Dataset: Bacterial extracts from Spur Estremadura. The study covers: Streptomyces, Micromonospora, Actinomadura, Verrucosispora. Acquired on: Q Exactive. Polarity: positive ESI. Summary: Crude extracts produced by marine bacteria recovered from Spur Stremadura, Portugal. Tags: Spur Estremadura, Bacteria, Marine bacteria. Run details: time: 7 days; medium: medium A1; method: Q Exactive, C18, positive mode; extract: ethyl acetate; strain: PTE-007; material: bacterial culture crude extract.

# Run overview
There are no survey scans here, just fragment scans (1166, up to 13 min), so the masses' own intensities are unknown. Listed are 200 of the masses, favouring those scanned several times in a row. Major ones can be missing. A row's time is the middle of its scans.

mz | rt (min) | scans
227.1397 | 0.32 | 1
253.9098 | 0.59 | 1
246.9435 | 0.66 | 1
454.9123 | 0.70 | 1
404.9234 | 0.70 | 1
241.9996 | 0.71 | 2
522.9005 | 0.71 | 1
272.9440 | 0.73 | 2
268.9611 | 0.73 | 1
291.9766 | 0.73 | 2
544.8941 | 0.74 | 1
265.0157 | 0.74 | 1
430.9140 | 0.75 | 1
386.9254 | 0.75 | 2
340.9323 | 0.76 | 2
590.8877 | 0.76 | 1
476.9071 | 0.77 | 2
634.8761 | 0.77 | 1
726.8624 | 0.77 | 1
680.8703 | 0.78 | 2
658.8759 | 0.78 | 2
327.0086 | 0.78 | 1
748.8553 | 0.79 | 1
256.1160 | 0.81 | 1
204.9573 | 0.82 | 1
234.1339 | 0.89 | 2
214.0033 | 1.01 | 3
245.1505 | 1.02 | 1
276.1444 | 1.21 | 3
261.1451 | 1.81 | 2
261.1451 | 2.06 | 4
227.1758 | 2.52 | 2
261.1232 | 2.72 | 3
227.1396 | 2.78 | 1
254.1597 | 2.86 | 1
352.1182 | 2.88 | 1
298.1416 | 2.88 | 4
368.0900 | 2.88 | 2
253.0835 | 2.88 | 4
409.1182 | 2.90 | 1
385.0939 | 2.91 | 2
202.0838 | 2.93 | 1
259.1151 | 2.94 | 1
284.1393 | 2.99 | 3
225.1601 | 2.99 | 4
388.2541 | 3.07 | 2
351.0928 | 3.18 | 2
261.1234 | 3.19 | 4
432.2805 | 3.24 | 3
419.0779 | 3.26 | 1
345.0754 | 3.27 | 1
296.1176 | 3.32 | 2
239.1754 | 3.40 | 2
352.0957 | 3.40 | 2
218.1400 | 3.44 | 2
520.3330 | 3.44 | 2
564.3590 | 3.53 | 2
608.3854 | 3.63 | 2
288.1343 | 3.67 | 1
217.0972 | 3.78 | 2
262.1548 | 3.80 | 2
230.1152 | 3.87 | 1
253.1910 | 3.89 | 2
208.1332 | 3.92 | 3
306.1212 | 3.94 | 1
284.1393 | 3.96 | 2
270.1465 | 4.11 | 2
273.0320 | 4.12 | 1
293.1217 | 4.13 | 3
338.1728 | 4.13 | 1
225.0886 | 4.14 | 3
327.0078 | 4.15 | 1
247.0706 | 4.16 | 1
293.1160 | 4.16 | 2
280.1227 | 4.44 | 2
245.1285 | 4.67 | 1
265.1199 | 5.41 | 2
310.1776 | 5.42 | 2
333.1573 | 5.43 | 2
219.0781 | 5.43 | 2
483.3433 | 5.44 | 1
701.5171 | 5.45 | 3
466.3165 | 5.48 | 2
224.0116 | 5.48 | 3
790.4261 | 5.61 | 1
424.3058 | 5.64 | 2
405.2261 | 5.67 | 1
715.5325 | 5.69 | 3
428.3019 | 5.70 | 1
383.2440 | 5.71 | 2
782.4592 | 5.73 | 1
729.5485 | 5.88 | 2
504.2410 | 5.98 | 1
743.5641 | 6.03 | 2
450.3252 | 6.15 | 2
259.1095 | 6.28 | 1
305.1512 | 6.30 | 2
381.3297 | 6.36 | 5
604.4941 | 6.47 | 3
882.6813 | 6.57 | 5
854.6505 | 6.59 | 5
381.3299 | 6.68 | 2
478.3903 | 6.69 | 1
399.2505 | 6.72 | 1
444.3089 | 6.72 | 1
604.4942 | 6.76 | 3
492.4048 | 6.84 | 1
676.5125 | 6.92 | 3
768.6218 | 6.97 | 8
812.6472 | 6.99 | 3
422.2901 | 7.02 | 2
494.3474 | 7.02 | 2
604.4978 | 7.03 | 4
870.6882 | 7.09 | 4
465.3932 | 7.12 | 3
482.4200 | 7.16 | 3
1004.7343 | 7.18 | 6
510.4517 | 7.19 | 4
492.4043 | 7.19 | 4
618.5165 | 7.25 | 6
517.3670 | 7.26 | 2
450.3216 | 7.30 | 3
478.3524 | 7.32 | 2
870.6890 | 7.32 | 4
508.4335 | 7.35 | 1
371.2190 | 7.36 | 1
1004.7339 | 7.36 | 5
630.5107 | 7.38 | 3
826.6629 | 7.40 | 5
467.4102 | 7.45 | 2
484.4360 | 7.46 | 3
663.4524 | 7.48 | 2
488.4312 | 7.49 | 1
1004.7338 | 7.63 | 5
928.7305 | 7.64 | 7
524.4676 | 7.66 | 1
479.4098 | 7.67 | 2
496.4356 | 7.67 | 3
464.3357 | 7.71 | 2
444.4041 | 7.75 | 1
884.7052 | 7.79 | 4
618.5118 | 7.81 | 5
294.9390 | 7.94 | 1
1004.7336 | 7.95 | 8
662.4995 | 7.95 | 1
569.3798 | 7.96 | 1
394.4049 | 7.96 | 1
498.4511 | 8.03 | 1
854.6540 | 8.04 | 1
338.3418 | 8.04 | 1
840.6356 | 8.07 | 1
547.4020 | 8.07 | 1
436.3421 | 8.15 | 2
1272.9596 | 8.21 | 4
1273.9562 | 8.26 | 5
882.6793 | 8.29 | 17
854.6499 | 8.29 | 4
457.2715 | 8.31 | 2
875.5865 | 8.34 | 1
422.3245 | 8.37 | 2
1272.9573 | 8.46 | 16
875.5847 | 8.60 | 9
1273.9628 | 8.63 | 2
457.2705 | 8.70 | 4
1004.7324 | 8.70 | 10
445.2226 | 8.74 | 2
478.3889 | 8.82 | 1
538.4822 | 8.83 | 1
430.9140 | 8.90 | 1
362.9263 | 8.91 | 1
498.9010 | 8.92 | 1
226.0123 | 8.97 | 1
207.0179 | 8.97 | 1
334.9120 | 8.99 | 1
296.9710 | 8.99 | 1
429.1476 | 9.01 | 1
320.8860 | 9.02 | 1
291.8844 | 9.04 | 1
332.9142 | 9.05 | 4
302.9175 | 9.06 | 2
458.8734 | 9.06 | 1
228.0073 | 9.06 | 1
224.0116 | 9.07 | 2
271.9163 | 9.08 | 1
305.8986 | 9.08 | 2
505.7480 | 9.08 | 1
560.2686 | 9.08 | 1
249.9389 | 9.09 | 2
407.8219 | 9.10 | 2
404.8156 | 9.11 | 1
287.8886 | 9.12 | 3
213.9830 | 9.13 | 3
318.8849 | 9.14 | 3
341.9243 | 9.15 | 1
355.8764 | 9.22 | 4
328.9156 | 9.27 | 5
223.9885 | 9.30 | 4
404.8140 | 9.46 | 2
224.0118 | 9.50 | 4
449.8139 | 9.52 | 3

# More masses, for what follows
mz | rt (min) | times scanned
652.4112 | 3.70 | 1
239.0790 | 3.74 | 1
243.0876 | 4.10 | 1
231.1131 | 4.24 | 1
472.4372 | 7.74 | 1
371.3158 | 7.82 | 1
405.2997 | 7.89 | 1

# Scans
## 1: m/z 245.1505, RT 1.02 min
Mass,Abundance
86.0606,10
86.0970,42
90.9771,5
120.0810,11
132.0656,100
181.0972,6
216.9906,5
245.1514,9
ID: Tentatively CC(C)CC(N)C(=O)N1CC(O)CC1C(=O)O or a related isomer (C11H20N2O4, [M+H]+). Estimated probability 0.68. Likely class: Carboxylic acids and derivatives.
Peak assignments:
86.0606 C4H8NO+
86.0970 C5H12N+
120.0810 C8H10N+
132.0656 C5H10NO3+
181.0972 C9H13N2O2+
245.1514 C11H21N2O4+ precursor

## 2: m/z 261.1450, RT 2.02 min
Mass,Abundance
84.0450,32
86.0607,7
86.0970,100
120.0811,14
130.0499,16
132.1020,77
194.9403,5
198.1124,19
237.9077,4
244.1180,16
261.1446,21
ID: C11H20N2O5, seen as [M+H]+. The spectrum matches gamma-Glutamylleucine, C(O)(CCC(N)C(=O)O)=NC(CC(C)C)C(=O)O (MSI level 2). Isomers are not excluded.
Peak assignments:
84.0450 C4H6NO+
86.0607 C4H8NO+
86.0970 C5H12N+
130.0499 C5H8NO3+
132.1020 C6H14NO2+
198.1124 C10H16NO3+ (loss of CH5NO2)
244.1180 C11H18NO5+ (loss of NH3)
261.1446 C11H21N2O5+ precursor

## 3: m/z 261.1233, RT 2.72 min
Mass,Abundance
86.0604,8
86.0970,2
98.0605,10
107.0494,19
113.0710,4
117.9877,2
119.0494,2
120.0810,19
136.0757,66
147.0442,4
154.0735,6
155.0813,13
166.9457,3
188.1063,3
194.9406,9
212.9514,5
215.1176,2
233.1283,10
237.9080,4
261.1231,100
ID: Formula C14H16N2O3, ion [M+H]+. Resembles cyclo(tyrosyl-prolyl) (O=C1C(Cc2ccc(O)cc2)N=C(O)C2CCCN12) but not peak for peak; possibly an isomer.
Peak assignments:
98.0605 C5H8NO+
107.0494 C7H7O+
113.0710 C5H9N2O+
119.0494 C8H7O+
136.0757 C8H10NO+
147.0442 C9H7O2+
155.0813 C7H11N2O2+
188.1063 C12H14NO+ (loss of C2H3NO2)
233.1283 C13H17N2O2+ (loss of CO)
261.1231 C14H17N2O3+ precursor

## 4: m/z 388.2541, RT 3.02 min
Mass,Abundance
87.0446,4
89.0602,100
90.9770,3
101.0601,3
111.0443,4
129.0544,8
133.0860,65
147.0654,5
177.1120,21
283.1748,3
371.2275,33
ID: [M+NH4]+ of C16H34O9: Octaethylene glycol, OCCOCCOCCOCCOCCOCCOCCOCCO. Estimated probability 0.90. Likely class: Organooxygen compounds.
Possible structures for C16H34O9 [M+NH4]+ (probability):
Octaethylene glycol, OCCOCCOCCOCCOCCOCCOCCOCCO: 0.90
none of these: 0.10
Peak assignments:
89.0602 C4H9O2+
129.0544 C6H9O3+
133.0860 C6H13O3+
147.0654 C6H11O4+
177.1120 C8H17O4+
371.2275 C16H35O9+ (loss of NH3)

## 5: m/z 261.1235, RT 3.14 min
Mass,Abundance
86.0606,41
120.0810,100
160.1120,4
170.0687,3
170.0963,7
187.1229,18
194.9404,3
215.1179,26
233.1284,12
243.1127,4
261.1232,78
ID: Formula C14H16N2O3, ion [M+H]+. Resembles cyclo(-L-Phe-D-6-Hyp) (C1CN2C(=O)C(Cc3ccccc3)NC(=O)C2(O)C1) but not peak for peak; possibly an isomer.
Peak assignments:
86.0606 C4H8NO+
120.0810 C8H10N+
160.1120 C11H14N+
170.0963 C12H12N+ (loss of C2H5NO3)
187.1229 C12H15N2+ (loss of C2H2O3)
215.1179 C13H15N2O+ (loss of CH2O2)
261.1232 C14H17N2O3+ precursor

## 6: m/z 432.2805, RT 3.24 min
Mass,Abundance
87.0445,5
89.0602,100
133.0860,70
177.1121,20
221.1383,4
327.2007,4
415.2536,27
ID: [M+NH4]+ of C18H38O10, probably Nonaethylene glycol, OCCOCCOCCOCCOCCOCCOCCOCCOCCO. Estimated probability 0.88. Likely class: Organooxygen compounds.
Possible structures for C18H38O10 [M+NH4]+ (probability):
Nonaethylene glycol, OCCOCCOCCOCCOCCOCCOCCOCCOCCO: 0.88
none of these: 0.12
Peak assignments:
87.0445 C4H7O2+
89.0602 C4H9O2+
133.0860 C6H13O3+
177.1121 C8H17O4+
221.1383 C10H21O5+
415.2536 C18H39O10+ (loss of NH3)

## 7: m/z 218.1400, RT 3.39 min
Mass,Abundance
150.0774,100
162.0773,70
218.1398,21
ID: [M+H]+ of C11H15N5; best candidate, uncertain: 9-methyl-N-(3-methylbut-2-enyl)purin-6-amine, CC(C)=CCNc1ncnc2c1ncn2C. Estimated probability 0.51.
Possible structures for C11H15N5 [M+H]+ (probability):
9-methyl-N-(3-methylbut-2-enyl)purin-6-amine, CC(C)=CCNc1ncnc2c1ncn2C: 0.51
CC(C)=CCNc1ncnc2c1cnn2C: 0.07
7-methyl-N-(3-methylbut-2-enyl)purin-6-amine, CC(C)=CCNc1ncnc2ncn(C)c12: 0.07
none of these: 0.35
Peak assignments:
150.0774 C6H8N5+ (loss of C5H8)
162.0773 C7H8N5+ (loss of C4H8)
218.1398 C11H16N5+ precursor

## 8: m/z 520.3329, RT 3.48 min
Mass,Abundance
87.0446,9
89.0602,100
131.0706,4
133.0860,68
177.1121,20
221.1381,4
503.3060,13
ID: Putatively undecaethylene glycol (C22H46O12, [M+NH4]+): OCCOCCOCCOCCOCCOCCOCCOCCOCCOCCOCCO.
Peak assignments:
87.0446 C4H7O2+
89.0602 C4H9O2+
131.0706 C6H11O3+
133.0860 C6H13O3+
177.1121 C8H17O4+
221.1381 C10H21O5+
503.3060 C22H47O12+ (loss of NH3)

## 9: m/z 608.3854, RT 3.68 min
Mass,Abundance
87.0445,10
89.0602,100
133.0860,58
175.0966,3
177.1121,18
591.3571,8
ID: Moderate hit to HO-PEG13-OH, C(COCCOCCOCCOCCOCCOCCOCCOCCOCCOCCOCCO)OCCO; C26H54O14 as [M+NH4]+. The formula is firmer than the structure.
Peak assignments:
87.0445 C4H7O2+
89.0602 C4H9O2+
133.0860 C6H13O3+
177.1121 C8H17O4+

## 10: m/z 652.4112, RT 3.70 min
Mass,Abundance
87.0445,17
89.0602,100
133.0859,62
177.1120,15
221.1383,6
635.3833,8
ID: C28H58O15, [M+NH4]+: HO-PEG14-OH or an isomer (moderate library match). OCCOCCOCCOCCOCCOCCOCCOCCOCCOCCOCCOCCOCCOCCO.
Peak assignments:
87.0445 C4H7O2+
89.0602 C4H9O2+
133.0859 C6H13O3+
177.1120 C8H17O4+
221.1383 C10H21O5+

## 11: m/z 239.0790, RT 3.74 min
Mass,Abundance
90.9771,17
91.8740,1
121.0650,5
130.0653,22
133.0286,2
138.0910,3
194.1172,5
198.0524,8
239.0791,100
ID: [M+Na]+ of C12H12N2O2; best candidate, uncertain: N-Acetyl-beta-oxotryptamine, CC(=O)NCC(=O)c1c[nH]c2ccccc12. Another ion of the same compound would help confirm this. Estimated probability 0.66.
Peak assignments:
121.0650 C8H9O+
130.0653 C9H8N+
133.0286 C8H5O2+
198.0524 C10H9NNaO2+ (loss of C2H3N)
239.0791 C12H12N2NaO2+ precursor

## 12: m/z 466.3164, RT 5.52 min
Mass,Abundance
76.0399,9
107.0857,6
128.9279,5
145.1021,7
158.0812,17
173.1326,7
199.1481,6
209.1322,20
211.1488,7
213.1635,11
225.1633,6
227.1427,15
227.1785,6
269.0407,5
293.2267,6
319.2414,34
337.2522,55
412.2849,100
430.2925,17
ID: glycocholic acid, C26H43NO6, [M+H]+, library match (level 2). SMILES CC(CCC(=O)NCC(=O)O)C1CCC2C3C(O)CC4CC(O)CCC4(C)C3CC(O)C12C.
Peak assignments:
76.0399 C2H6NO2+
158.0812 C7H12NO3+
199.1481 C15H19+
209.1322 C16H17+
213.1635 C16H21+
227.1427 C16H19O+
227.1785 C17H23+
319.2414 C24H31+
337.2522 C24H33O+
412.2849 C26H38NO3+ (loss of 3 H2O)

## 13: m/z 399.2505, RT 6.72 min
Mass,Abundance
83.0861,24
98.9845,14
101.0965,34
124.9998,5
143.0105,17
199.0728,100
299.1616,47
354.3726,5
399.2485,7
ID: [M+H]+ of Tri(butoxyethyl)phosphate (C18H39O7P); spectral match. P(=O)(OCCOCCCC)(OCCOCCCC)OCCOCCCC.
Peak assignments:
83.0861 C6H11+
98.9845 H4O4P+
101.0965 C6H13O+
124.9998 C2H6O4P+
143.0105 C2H8O5P+
199.0728 C6H16O5P+
299.1616 C12H28O6P+
399.2485 C18H40O7P+ precursor

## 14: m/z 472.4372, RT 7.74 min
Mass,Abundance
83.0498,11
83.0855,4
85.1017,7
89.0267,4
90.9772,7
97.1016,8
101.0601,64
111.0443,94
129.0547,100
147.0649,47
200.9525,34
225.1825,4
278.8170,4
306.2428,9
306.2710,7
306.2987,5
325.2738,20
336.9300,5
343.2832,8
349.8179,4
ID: Tentatively 4-dodecanoyloxybutyl dodecanoate, CCCCCCCCCCCC(=O)OCCCCOC(=O)CCCCCCCCCCC or a related isomer (C28H54O4, [M+NH4]+). Estimated probability 0.52.
Peak assignments:
83.0498 C5H7O+
85.1017 C6H13+
97.1016 C7H13+
101.0601 C5H9O2+
111.0443 C6H7O2+
129.0547 C6H9O3+
147.0649 C6H11O4+
343.2832 C20H39O4+

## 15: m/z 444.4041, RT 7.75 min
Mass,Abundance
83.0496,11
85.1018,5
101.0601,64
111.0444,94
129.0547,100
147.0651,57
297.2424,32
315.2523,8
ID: Tentatively Dioctyl sebacate, CCCCCCCCOC(=O)CCCCCCCCC(=O)OCCCCCCCC or a related isomer (C26H50O4, [M+NH4]+). Estimated probability 0.51. Likely class: Fatty Acyls.
Peak assignments:
83.0496 C5H7O+
85.1018 C6H13+
101.0601 C5H9O2+
111.0444 C6H7O2+
129.0547 C6H9O3+
147.0651 C6H11O4+
315.2523 C18H35O4+

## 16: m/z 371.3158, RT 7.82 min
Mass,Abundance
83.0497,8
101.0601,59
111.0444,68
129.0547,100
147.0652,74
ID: [M+H]+, C22H42O4, CCCCC(CC)COC(=O)CCCCC(=O)OCC(CC)CCCC, Di(2-ethylhexyl) adipate [level 2].
Peak assignments:
83.0497 C5H7O+
101.0601 C5H9O2+
111.0444 C6H7O2+
129.0547 C6H9O3+
147.0652 C6H11O4+

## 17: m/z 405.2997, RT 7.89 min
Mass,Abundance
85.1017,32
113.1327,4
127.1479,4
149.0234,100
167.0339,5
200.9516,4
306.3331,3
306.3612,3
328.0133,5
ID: Tentatively 2-O-(6-methylheptyl) 1-O-nonyl benzene-1,2-dicarboxylate, CCCCCCCCCOC(=O)c1ccccc1C(=O)OCCCCCC(C)C or a related isomer (C25H40O4, [M+H]+). Estimated probability 0.52.
Peak assignments:
85.1017 C6H13+
149.0234 C8H5O3+
167.0339 C8H7O4+

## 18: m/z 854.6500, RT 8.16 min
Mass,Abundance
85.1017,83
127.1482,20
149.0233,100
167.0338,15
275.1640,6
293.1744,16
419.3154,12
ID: Tentatively Diisononyl phthalate, CC(C)CCCCCCOC(=O)c1ccccc1C(=O)OCCCCCCC(C)C or a related isomer (C26H42O4, [2M+NH4]+). Another ion of the same compound would help confirm this. Estimated probability 0.69.
Peak assignments:
85.1017 C6H13+
127.1482 C9H19+
149.0233 C8H5O3+
167.0338 C8H7O4+
275.1640 C17H23O3+
293.1744 C17H25O4+
419.3154 C26H43O4+

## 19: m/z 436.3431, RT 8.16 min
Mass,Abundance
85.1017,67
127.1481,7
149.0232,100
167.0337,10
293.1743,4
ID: [M+NH4]+ of C26H42O4; probably Diisononyl phthalate, CC(C)CCCCCCOC(=O)c1ccccc1C(=O)OCCCCCCC(C)C or a near isomer. Estimated probability 0.75. Likely class: Benzene and substituted derivatives.
Peak assignments:
85.1017 C6H13+
127.1481 C9H19+
149.0232 C8H5O3+
167.0337 C8H7O4+
293.1743 C17H25O4+

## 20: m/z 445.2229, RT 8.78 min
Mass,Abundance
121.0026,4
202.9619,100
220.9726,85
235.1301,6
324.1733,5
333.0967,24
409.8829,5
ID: [M+Na]+ of C20H38O7S, probably Docusate, CCCCC(CC)COC(=O)CC(C(=O)OCC(CC)CCCC)S(=O)(=O)O. Estimated probability 0.89.
Possible structures for C20H38O7S [M+Na]+ (probability):
Docusate, CCCCC(CC)COC(=O)CC(C(=O)OCC(CC)CCCC)S(=O)(=O)O: 0.89
none of these: 0.11
Peak assignments:
202.9619 C4H4NaO6S+
220.9726 C4H6NaO7S+
235.1301 C12H20NaO3+
333.0967 C12H22NaO7S+

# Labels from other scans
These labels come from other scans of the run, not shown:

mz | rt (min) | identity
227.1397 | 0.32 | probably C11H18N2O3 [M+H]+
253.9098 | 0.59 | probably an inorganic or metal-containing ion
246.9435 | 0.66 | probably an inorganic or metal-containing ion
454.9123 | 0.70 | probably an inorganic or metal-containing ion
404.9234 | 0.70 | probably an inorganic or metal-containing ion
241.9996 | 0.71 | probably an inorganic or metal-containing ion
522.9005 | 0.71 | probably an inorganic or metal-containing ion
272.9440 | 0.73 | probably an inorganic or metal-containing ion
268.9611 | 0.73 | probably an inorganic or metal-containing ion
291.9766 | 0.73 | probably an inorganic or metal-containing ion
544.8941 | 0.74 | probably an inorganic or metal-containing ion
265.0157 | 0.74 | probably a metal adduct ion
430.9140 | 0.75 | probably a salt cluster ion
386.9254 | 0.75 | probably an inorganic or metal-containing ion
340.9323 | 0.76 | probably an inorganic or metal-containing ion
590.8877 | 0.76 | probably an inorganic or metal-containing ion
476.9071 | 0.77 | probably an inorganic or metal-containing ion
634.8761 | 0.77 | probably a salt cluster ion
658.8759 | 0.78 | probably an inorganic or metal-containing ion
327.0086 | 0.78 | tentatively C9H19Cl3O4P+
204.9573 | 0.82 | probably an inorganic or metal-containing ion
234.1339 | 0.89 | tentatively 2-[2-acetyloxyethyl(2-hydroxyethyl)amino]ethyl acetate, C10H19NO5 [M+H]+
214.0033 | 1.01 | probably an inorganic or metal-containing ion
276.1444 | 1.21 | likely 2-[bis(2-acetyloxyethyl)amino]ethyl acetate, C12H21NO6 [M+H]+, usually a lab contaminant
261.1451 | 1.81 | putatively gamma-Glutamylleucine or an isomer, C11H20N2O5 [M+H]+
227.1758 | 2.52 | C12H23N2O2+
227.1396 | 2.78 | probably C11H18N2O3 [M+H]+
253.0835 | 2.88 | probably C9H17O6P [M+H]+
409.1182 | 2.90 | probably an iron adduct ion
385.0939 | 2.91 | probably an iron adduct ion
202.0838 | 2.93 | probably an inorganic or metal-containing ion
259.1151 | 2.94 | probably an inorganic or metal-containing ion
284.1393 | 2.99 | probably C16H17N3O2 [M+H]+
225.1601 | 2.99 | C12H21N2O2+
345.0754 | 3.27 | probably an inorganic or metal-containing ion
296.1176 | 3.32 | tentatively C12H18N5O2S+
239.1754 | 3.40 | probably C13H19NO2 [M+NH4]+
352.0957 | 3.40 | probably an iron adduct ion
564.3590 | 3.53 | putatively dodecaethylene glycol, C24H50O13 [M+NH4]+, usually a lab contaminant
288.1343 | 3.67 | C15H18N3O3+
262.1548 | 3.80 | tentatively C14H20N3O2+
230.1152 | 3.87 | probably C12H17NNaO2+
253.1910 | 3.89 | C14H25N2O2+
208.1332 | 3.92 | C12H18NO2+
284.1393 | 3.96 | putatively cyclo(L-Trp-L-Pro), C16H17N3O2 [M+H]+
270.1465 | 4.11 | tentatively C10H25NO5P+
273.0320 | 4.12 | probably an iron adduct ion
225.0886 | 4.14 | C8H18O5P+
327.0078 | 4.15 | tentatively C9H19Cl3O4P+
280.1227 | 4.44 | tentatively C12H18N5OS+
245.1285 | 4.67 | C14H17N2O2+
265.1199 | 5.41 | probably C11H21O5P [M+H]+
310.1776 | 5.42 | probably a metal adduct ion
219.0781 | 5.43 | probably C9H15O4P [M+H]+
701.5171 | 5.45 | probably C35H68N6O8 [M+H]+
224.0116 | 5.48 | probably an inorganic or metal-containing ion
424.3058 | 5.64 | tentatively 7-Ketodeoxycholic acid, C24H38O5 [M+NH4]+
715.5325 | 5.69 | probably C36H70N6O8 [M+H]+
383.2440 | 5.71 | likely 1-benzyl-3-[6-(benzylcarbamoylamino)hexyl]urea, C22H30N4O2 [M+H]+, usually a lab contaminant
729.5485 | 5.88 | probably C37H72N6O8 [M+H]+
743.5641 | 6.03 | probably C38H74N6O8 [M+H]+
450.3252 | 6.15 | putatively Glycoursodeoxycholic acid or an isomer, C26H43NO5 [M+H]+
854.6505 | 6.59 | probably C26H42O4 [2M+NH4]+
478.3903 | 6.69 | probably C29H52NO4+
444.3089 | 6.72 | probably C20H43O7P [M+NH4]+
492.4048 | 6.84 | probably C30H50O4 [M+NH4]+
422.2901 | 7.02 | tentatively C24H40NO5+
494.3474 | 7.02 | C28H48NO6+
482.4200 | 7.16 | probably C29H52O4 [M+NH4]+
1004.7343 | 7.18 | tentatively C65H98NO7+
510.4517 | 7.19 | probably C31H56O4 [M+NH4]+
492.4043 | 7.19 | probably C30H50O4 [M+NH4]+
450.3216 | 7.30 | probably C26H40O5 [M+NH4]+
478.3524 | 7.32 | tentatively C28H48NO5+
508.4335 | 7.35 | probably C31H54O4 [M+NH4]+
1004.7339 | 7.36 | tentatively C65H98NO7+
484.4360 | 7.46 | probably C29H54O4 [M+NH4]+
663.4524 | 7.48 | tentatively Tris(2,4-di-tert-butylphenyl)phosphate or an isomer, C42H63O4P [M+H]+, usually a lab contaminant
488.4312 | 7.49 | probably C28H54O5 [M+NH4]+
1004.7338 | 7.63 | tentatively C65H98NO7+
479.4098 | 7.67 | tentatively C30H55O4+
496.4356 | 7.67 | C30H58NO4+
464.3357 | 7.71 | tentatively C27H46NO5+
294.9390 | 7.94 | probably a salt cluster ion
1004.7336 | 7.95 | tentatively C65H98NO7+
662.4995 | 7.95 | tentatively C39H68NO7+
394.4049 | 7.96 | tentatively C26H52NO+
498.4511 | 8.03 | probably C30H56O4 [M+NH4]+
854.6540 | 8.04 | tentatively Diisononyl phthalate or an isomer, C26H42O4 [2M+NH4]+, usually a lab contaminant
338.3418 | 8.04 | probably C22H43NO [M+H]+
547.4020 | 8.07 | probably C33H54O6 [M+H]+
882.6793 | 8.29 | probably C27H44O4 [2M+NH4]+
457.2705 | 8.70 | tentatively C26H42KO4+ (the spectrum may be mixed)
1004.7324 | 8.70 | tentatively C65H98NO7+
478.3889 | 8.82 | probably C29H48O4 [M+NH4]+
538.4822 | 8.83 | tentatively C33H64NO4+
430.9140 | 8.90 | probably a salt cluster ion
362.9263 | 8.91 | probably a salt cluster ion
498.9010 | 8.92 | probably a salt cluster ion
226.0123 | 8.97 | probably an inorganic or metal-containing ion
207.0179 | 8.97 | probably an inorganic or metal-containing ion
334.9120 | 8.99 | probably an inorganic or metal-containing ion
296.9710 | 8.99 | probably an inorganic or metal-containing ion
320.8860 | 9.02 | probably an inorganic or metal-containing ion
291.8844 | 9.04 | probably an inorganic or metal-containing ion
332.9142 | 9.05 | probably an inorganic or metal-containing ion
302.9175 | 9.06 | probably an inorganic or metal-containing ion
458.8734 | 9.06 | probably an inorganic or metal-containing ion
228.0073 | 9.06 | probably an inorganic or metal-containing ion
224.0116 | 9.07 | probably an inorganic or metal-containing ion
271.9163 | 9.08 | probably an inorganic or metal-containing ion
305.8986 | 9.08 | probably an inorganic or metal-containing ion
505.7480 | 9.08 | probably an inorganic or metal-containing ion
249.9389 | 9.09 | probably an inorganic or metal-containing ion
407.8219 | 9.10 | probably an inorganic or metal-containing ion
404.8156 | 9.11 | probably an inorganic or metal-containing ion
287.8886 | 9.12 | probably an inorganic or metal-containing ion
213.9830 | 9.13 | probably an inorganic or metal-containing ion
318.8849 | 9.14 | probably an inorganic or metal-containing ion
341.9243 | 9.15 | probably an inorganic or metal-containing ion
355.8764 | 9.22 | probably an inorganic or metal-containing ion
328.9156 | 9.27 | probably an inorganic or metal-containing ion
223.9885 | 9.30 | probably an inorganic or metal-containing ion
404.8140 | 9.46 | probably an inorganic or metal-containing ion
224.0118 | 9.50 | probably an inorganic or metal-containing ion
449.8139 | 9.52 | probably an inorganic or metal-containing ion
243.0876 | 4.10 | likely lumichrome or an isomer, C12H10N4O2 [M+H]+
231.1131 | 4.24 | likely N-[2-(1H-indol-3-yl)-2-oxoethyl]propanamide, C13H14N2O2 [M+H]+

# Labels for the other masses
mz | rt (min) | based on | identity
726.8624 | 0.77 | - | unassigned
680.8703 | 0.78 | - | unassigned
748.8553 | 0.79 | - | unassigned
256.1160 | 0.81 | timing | probably [M+Na]+ of the molecule that gives 234.1339 (C10H19NO5)
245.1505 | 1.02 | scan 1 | tentatively CC(C)CC(N)C(=O)N1CC(O)CC1C(=O)O or an isomer, C11H20N2O4 [M+H]+
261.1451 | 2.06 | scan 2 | putatively gamma-Glutamylleucine or an isomer, C11H20N2O5 [M+H]+
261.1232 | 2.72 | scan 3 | tentatively cyclo(tyrosyl-prolyl) or an isomer, C14H16N2O3 [M+H]+
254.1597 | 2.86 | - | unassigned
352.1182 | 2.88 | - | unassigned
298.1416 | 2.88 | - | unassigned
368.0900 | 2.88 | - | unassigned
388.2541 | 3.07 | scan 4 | Octaethylene glycol, C16H34O9 [M+NH4]+, usually a lab contaminant
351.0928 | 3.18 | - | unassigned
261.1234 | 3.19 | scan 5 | tentatively cyclo(-L-Phe-D-6-Hyp) or an isomer, C14H16N2O3 [M+H]+
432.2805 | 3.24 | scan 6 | likely Nonaethylene glycol, C18H38O10 [M+NH4]+, usually a lab contaminant
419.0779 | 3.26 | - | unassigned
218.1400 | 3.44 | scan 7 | tentatively 9-methyl-N-(3-methylbut-2-enyl)purin-6-amine, C11H15N5 [M+H]+
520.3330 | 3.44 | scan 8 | putatively undecaethylene glycol, C22H46O12 [M+NH4]+, usually a lab contaminant
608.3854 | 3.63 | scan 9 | tentatively HO-PEG13-OH or an isomer, C26H54O14 [M+NH4]+, usually a lab contaminant
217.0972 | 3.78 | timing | probably [M+H]+ of the molecule that gives 239.0790 (tentatively N-Acetyl-beta-oxotryptamine)
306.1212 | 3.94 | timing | probably [M+Na]+ of the molecule that gives 284.1393 (putatively cyclo(L-Trp-L-Pro))
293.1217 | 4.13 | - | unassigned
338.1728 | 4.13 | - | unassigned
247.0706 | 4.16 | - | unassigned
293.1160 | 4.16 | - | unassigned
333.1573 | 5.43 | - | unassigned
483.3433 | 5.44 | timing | probably [M+NH4]+ of the molecule that gives 466.3165 (putatively glycocholic acid)
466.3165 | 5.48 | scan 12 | putatively glycocholic acid, C26H43NO6 [M+H]+
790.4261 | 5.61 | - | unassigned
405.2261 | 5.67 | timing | probably [M+Na]+ of the molecule that gives 383.2440 (C22H30N4O2), usually a lab contaminant
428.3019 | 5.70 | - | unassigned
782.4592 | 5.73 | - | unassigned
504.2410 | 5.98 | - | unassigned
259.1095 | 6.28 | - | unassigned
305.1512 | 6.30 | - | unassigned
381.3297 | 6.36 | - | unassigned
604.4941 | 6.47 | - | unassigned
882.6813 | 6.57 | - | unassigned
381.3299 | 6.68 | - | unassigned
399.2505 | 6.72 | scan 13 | putatively Tri(butoxyethyl)phosphate, C18H39O7P [M+H]+, usually a lab contaminant
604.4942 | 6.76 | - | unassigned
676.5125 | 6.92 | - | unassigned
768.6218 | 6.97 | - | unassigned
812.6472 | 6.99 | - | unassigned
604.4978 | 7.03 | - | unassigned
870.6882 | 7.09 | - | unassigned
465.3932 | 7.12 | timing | probably [M+H]+ of the molecule that gives 482.4200 (C29H52O4)
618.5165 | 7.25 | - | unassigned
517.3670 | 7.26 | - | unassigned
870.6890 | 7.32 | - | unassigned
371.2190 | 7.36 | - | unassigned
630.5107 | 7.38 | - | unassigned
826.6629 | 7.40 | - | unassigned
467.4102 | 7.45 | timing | probably [M+H]+ of the molecule that gives 484.4360 (C29H54O4)
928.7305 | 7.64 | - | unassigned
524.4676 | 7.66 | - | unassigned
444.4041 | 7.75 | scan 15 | tentatively Dioctyl sebacate or an isomer, C26H50O4 [M+NH4]+, usually a lab contaminant
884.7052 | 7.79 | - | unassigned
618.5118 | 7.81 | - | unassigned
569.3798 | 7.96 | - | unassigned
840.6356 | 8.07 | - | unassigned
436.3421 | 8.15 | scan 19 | likely Diisononyl phthalate or an isomer, C26H42O4 [M+NH4]+, usually a lab contaminant
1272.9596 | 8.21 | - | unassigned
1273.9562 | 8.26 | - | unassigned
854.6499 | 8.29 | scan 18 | tentatively Diisononyl phthalate or an isomer, C26H42O4 [2M+NH4]+, usually a lab contaminant
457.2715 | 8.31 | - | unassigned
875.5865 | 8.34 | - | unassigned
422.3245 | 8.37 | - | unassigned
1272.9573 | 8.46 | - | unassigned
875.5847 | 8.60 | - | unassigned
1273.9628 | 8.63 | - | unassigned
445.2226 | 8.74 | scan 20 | likely Docusate, C20H38O7S [M+Na]+, usually a lab contaminant
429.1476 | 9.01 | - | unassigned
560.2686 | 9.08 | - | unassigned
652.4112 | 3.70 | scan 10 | tentatively HO-PEG14-OH or an isomer, C28H58O15 [M+NH4]+, usually a lab contaminant
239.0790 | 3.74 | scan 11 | tentatively N-Acetyl-beta-oxotryptamine, C12H12N2O2 [M+Na]+
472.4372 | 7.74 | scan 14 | tentatively 4-dodecanoyloxybutyl dodecanoate or an isomer, C28H54O4 [M+NH4]+, usually a lab contaminant
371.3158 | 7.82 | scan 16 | putatively Di(2-ethylhexyl) adipate, C22H42O4 [M+H]+, usually a lab contaminant
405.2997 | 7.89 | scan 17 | tentatively 2-O-(6-methylheptyl) 1-O-nonyl benzene-1,2-dicarboxylate or an isomer, C25H40O4 [M+H]+, usually a lab contaminant

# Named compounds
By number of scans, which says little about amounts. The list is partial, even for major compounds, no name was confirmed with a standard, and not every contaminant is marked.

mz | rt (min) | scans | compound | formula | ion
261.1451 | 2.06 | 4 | putatively gamma-Glutamylleucine or an isomer | C11H20N2O5 | [M+H]+
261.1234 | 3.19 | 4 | tentatively cyclo(-L-Phe-D-6-Hyp) or an isomer | C14H16N2O3 | [M+H]+
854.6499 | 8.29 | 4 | tentatively Diisononyl phthalate or an isomer, usually a lab contaminant | C26H42O4 | [2M+NH4]+
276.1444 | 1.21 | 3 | likely 2-[bis(2-acetyloxyethyl)amino]ethyl acetate, usually a lab contaminant | C12H21NO6 | [M+H]+
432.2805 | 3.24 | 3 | likely Nonaethylene glycol, usually a lab contaminant | C18H38O10 | [M+NH4]+
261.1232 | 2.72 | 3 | tentatively cyclo(tyrosyl-prolyl) or an isomer | C14H16N2O3 | [M+H]+
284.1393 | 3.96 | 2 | putatively cyclo(L-Trp-L-Pro) | C16H17N3O2 | [M+H]+
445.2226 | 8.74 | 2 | likely Docusate, usually a lab contaminant | C20H38O7S | [M+Na]+
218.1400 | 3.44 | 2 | tentatively 9-methyl-N-(3-methylbut-2-enyl)purin-6-amine | C11H15N5 | [M+H]+
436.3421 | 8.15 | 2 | likely Diisononyl phthalate or an isomer, usually a lab contaminant | C26H42O4 | [M+NH4]+
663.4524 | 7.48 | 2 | tentatively Tris(2,4-di-tert-butylphenyl)phosphate or an isomer, usually a lab contaminant | C42H63O4P | [M+H]+
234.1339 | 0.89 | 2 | tentatively 2-[2-acetyloxyethyl(2-hydroxyethyl)amino]ethyl acetate | C10H19NO5 | [M+H]+
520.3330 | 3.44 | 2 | putatively undecaethylene glycol, usually a lab contaminant | C22H46O12 | [M+NH4]+
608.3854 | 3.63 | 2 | tentatively HO-PEG13-OH or an isomer, usually a lab contaminant | C26H54O14 | [M+NH4]+
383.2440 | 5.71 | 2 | likely 1-benzyl-3-[6-(benzylcarbamoylamino)hexyl]urea, usually a lab contaminant | C22H30N4O2 | [M+H]+
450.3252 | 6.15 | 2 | putatively Glycoursodeoxycholic acid or an isomer | C26H43NO5 | [M+H]+
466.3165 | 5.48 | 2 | putatively glycocholic acid | C26H43NO6 | [M+H]+
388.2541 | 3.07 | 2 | Octaethylene glycol, usually a lab contaminant | C16H34O9 | [M+NH4]+
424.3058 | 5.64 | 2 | tentatively 7-Ketodeoxycholic acid | C24H38O5 | [M+NH4]+
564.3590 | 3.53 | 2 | putatively dodecaethylene glycol, usually a lab contaminant | C24H50O13 | [M+NH4]+
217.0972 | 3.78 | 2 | tentatively N-Acetyl-beta-oxotryptamine | C12H12N2O2 | probably [M+H]+
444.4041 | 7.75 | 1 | tentatively Dioctyl sebacate or an isomer, usually a lab contaminant | C26H50O4 | [M+NH4]+
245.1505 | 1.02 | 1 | tentatively CC(C)CC(N)C(=O)N1CC(O)CC1C(=O)O or an isomer | C11H20N2O4 | [M+H]+
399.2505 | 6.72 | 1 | putatively Tri(butoxyethyl)phosphate, usually a lab contaminant | C18H39O7P | [M+H]+
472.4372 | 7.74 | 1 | tentatively 4-dodecanoyloxybutyl dodecanoate or an isomer, usually a lab contaminant | C28H54O4 | [M+NH4]+
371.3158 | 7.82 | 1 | putatively Di(2-ethylhexyl) adipate, usually a lab contaminant | C22H42O4 | [M+H]+
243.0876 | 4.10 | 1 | likely lumichrome or an isomer | C12H10N4O2 | [M+H]+
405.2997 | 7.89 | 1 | tentatively 2-O-(6-methylheptyl) 1-O-nonyl benzene-1,2-dicarboxylate or an isomer, usually a lab contaminant | C25H40O4 | [M+H]+
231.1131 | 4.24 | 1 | likely N-[2-(1H-indol-3-yl)-2-oxoethyl]propanamide | C13H14N2O2 | [M+H]+
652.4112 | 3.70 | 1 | tentatively HO-PEG14-OH or an isomer, usually a lab contaminant | C28H58O15 | [M+NH4]+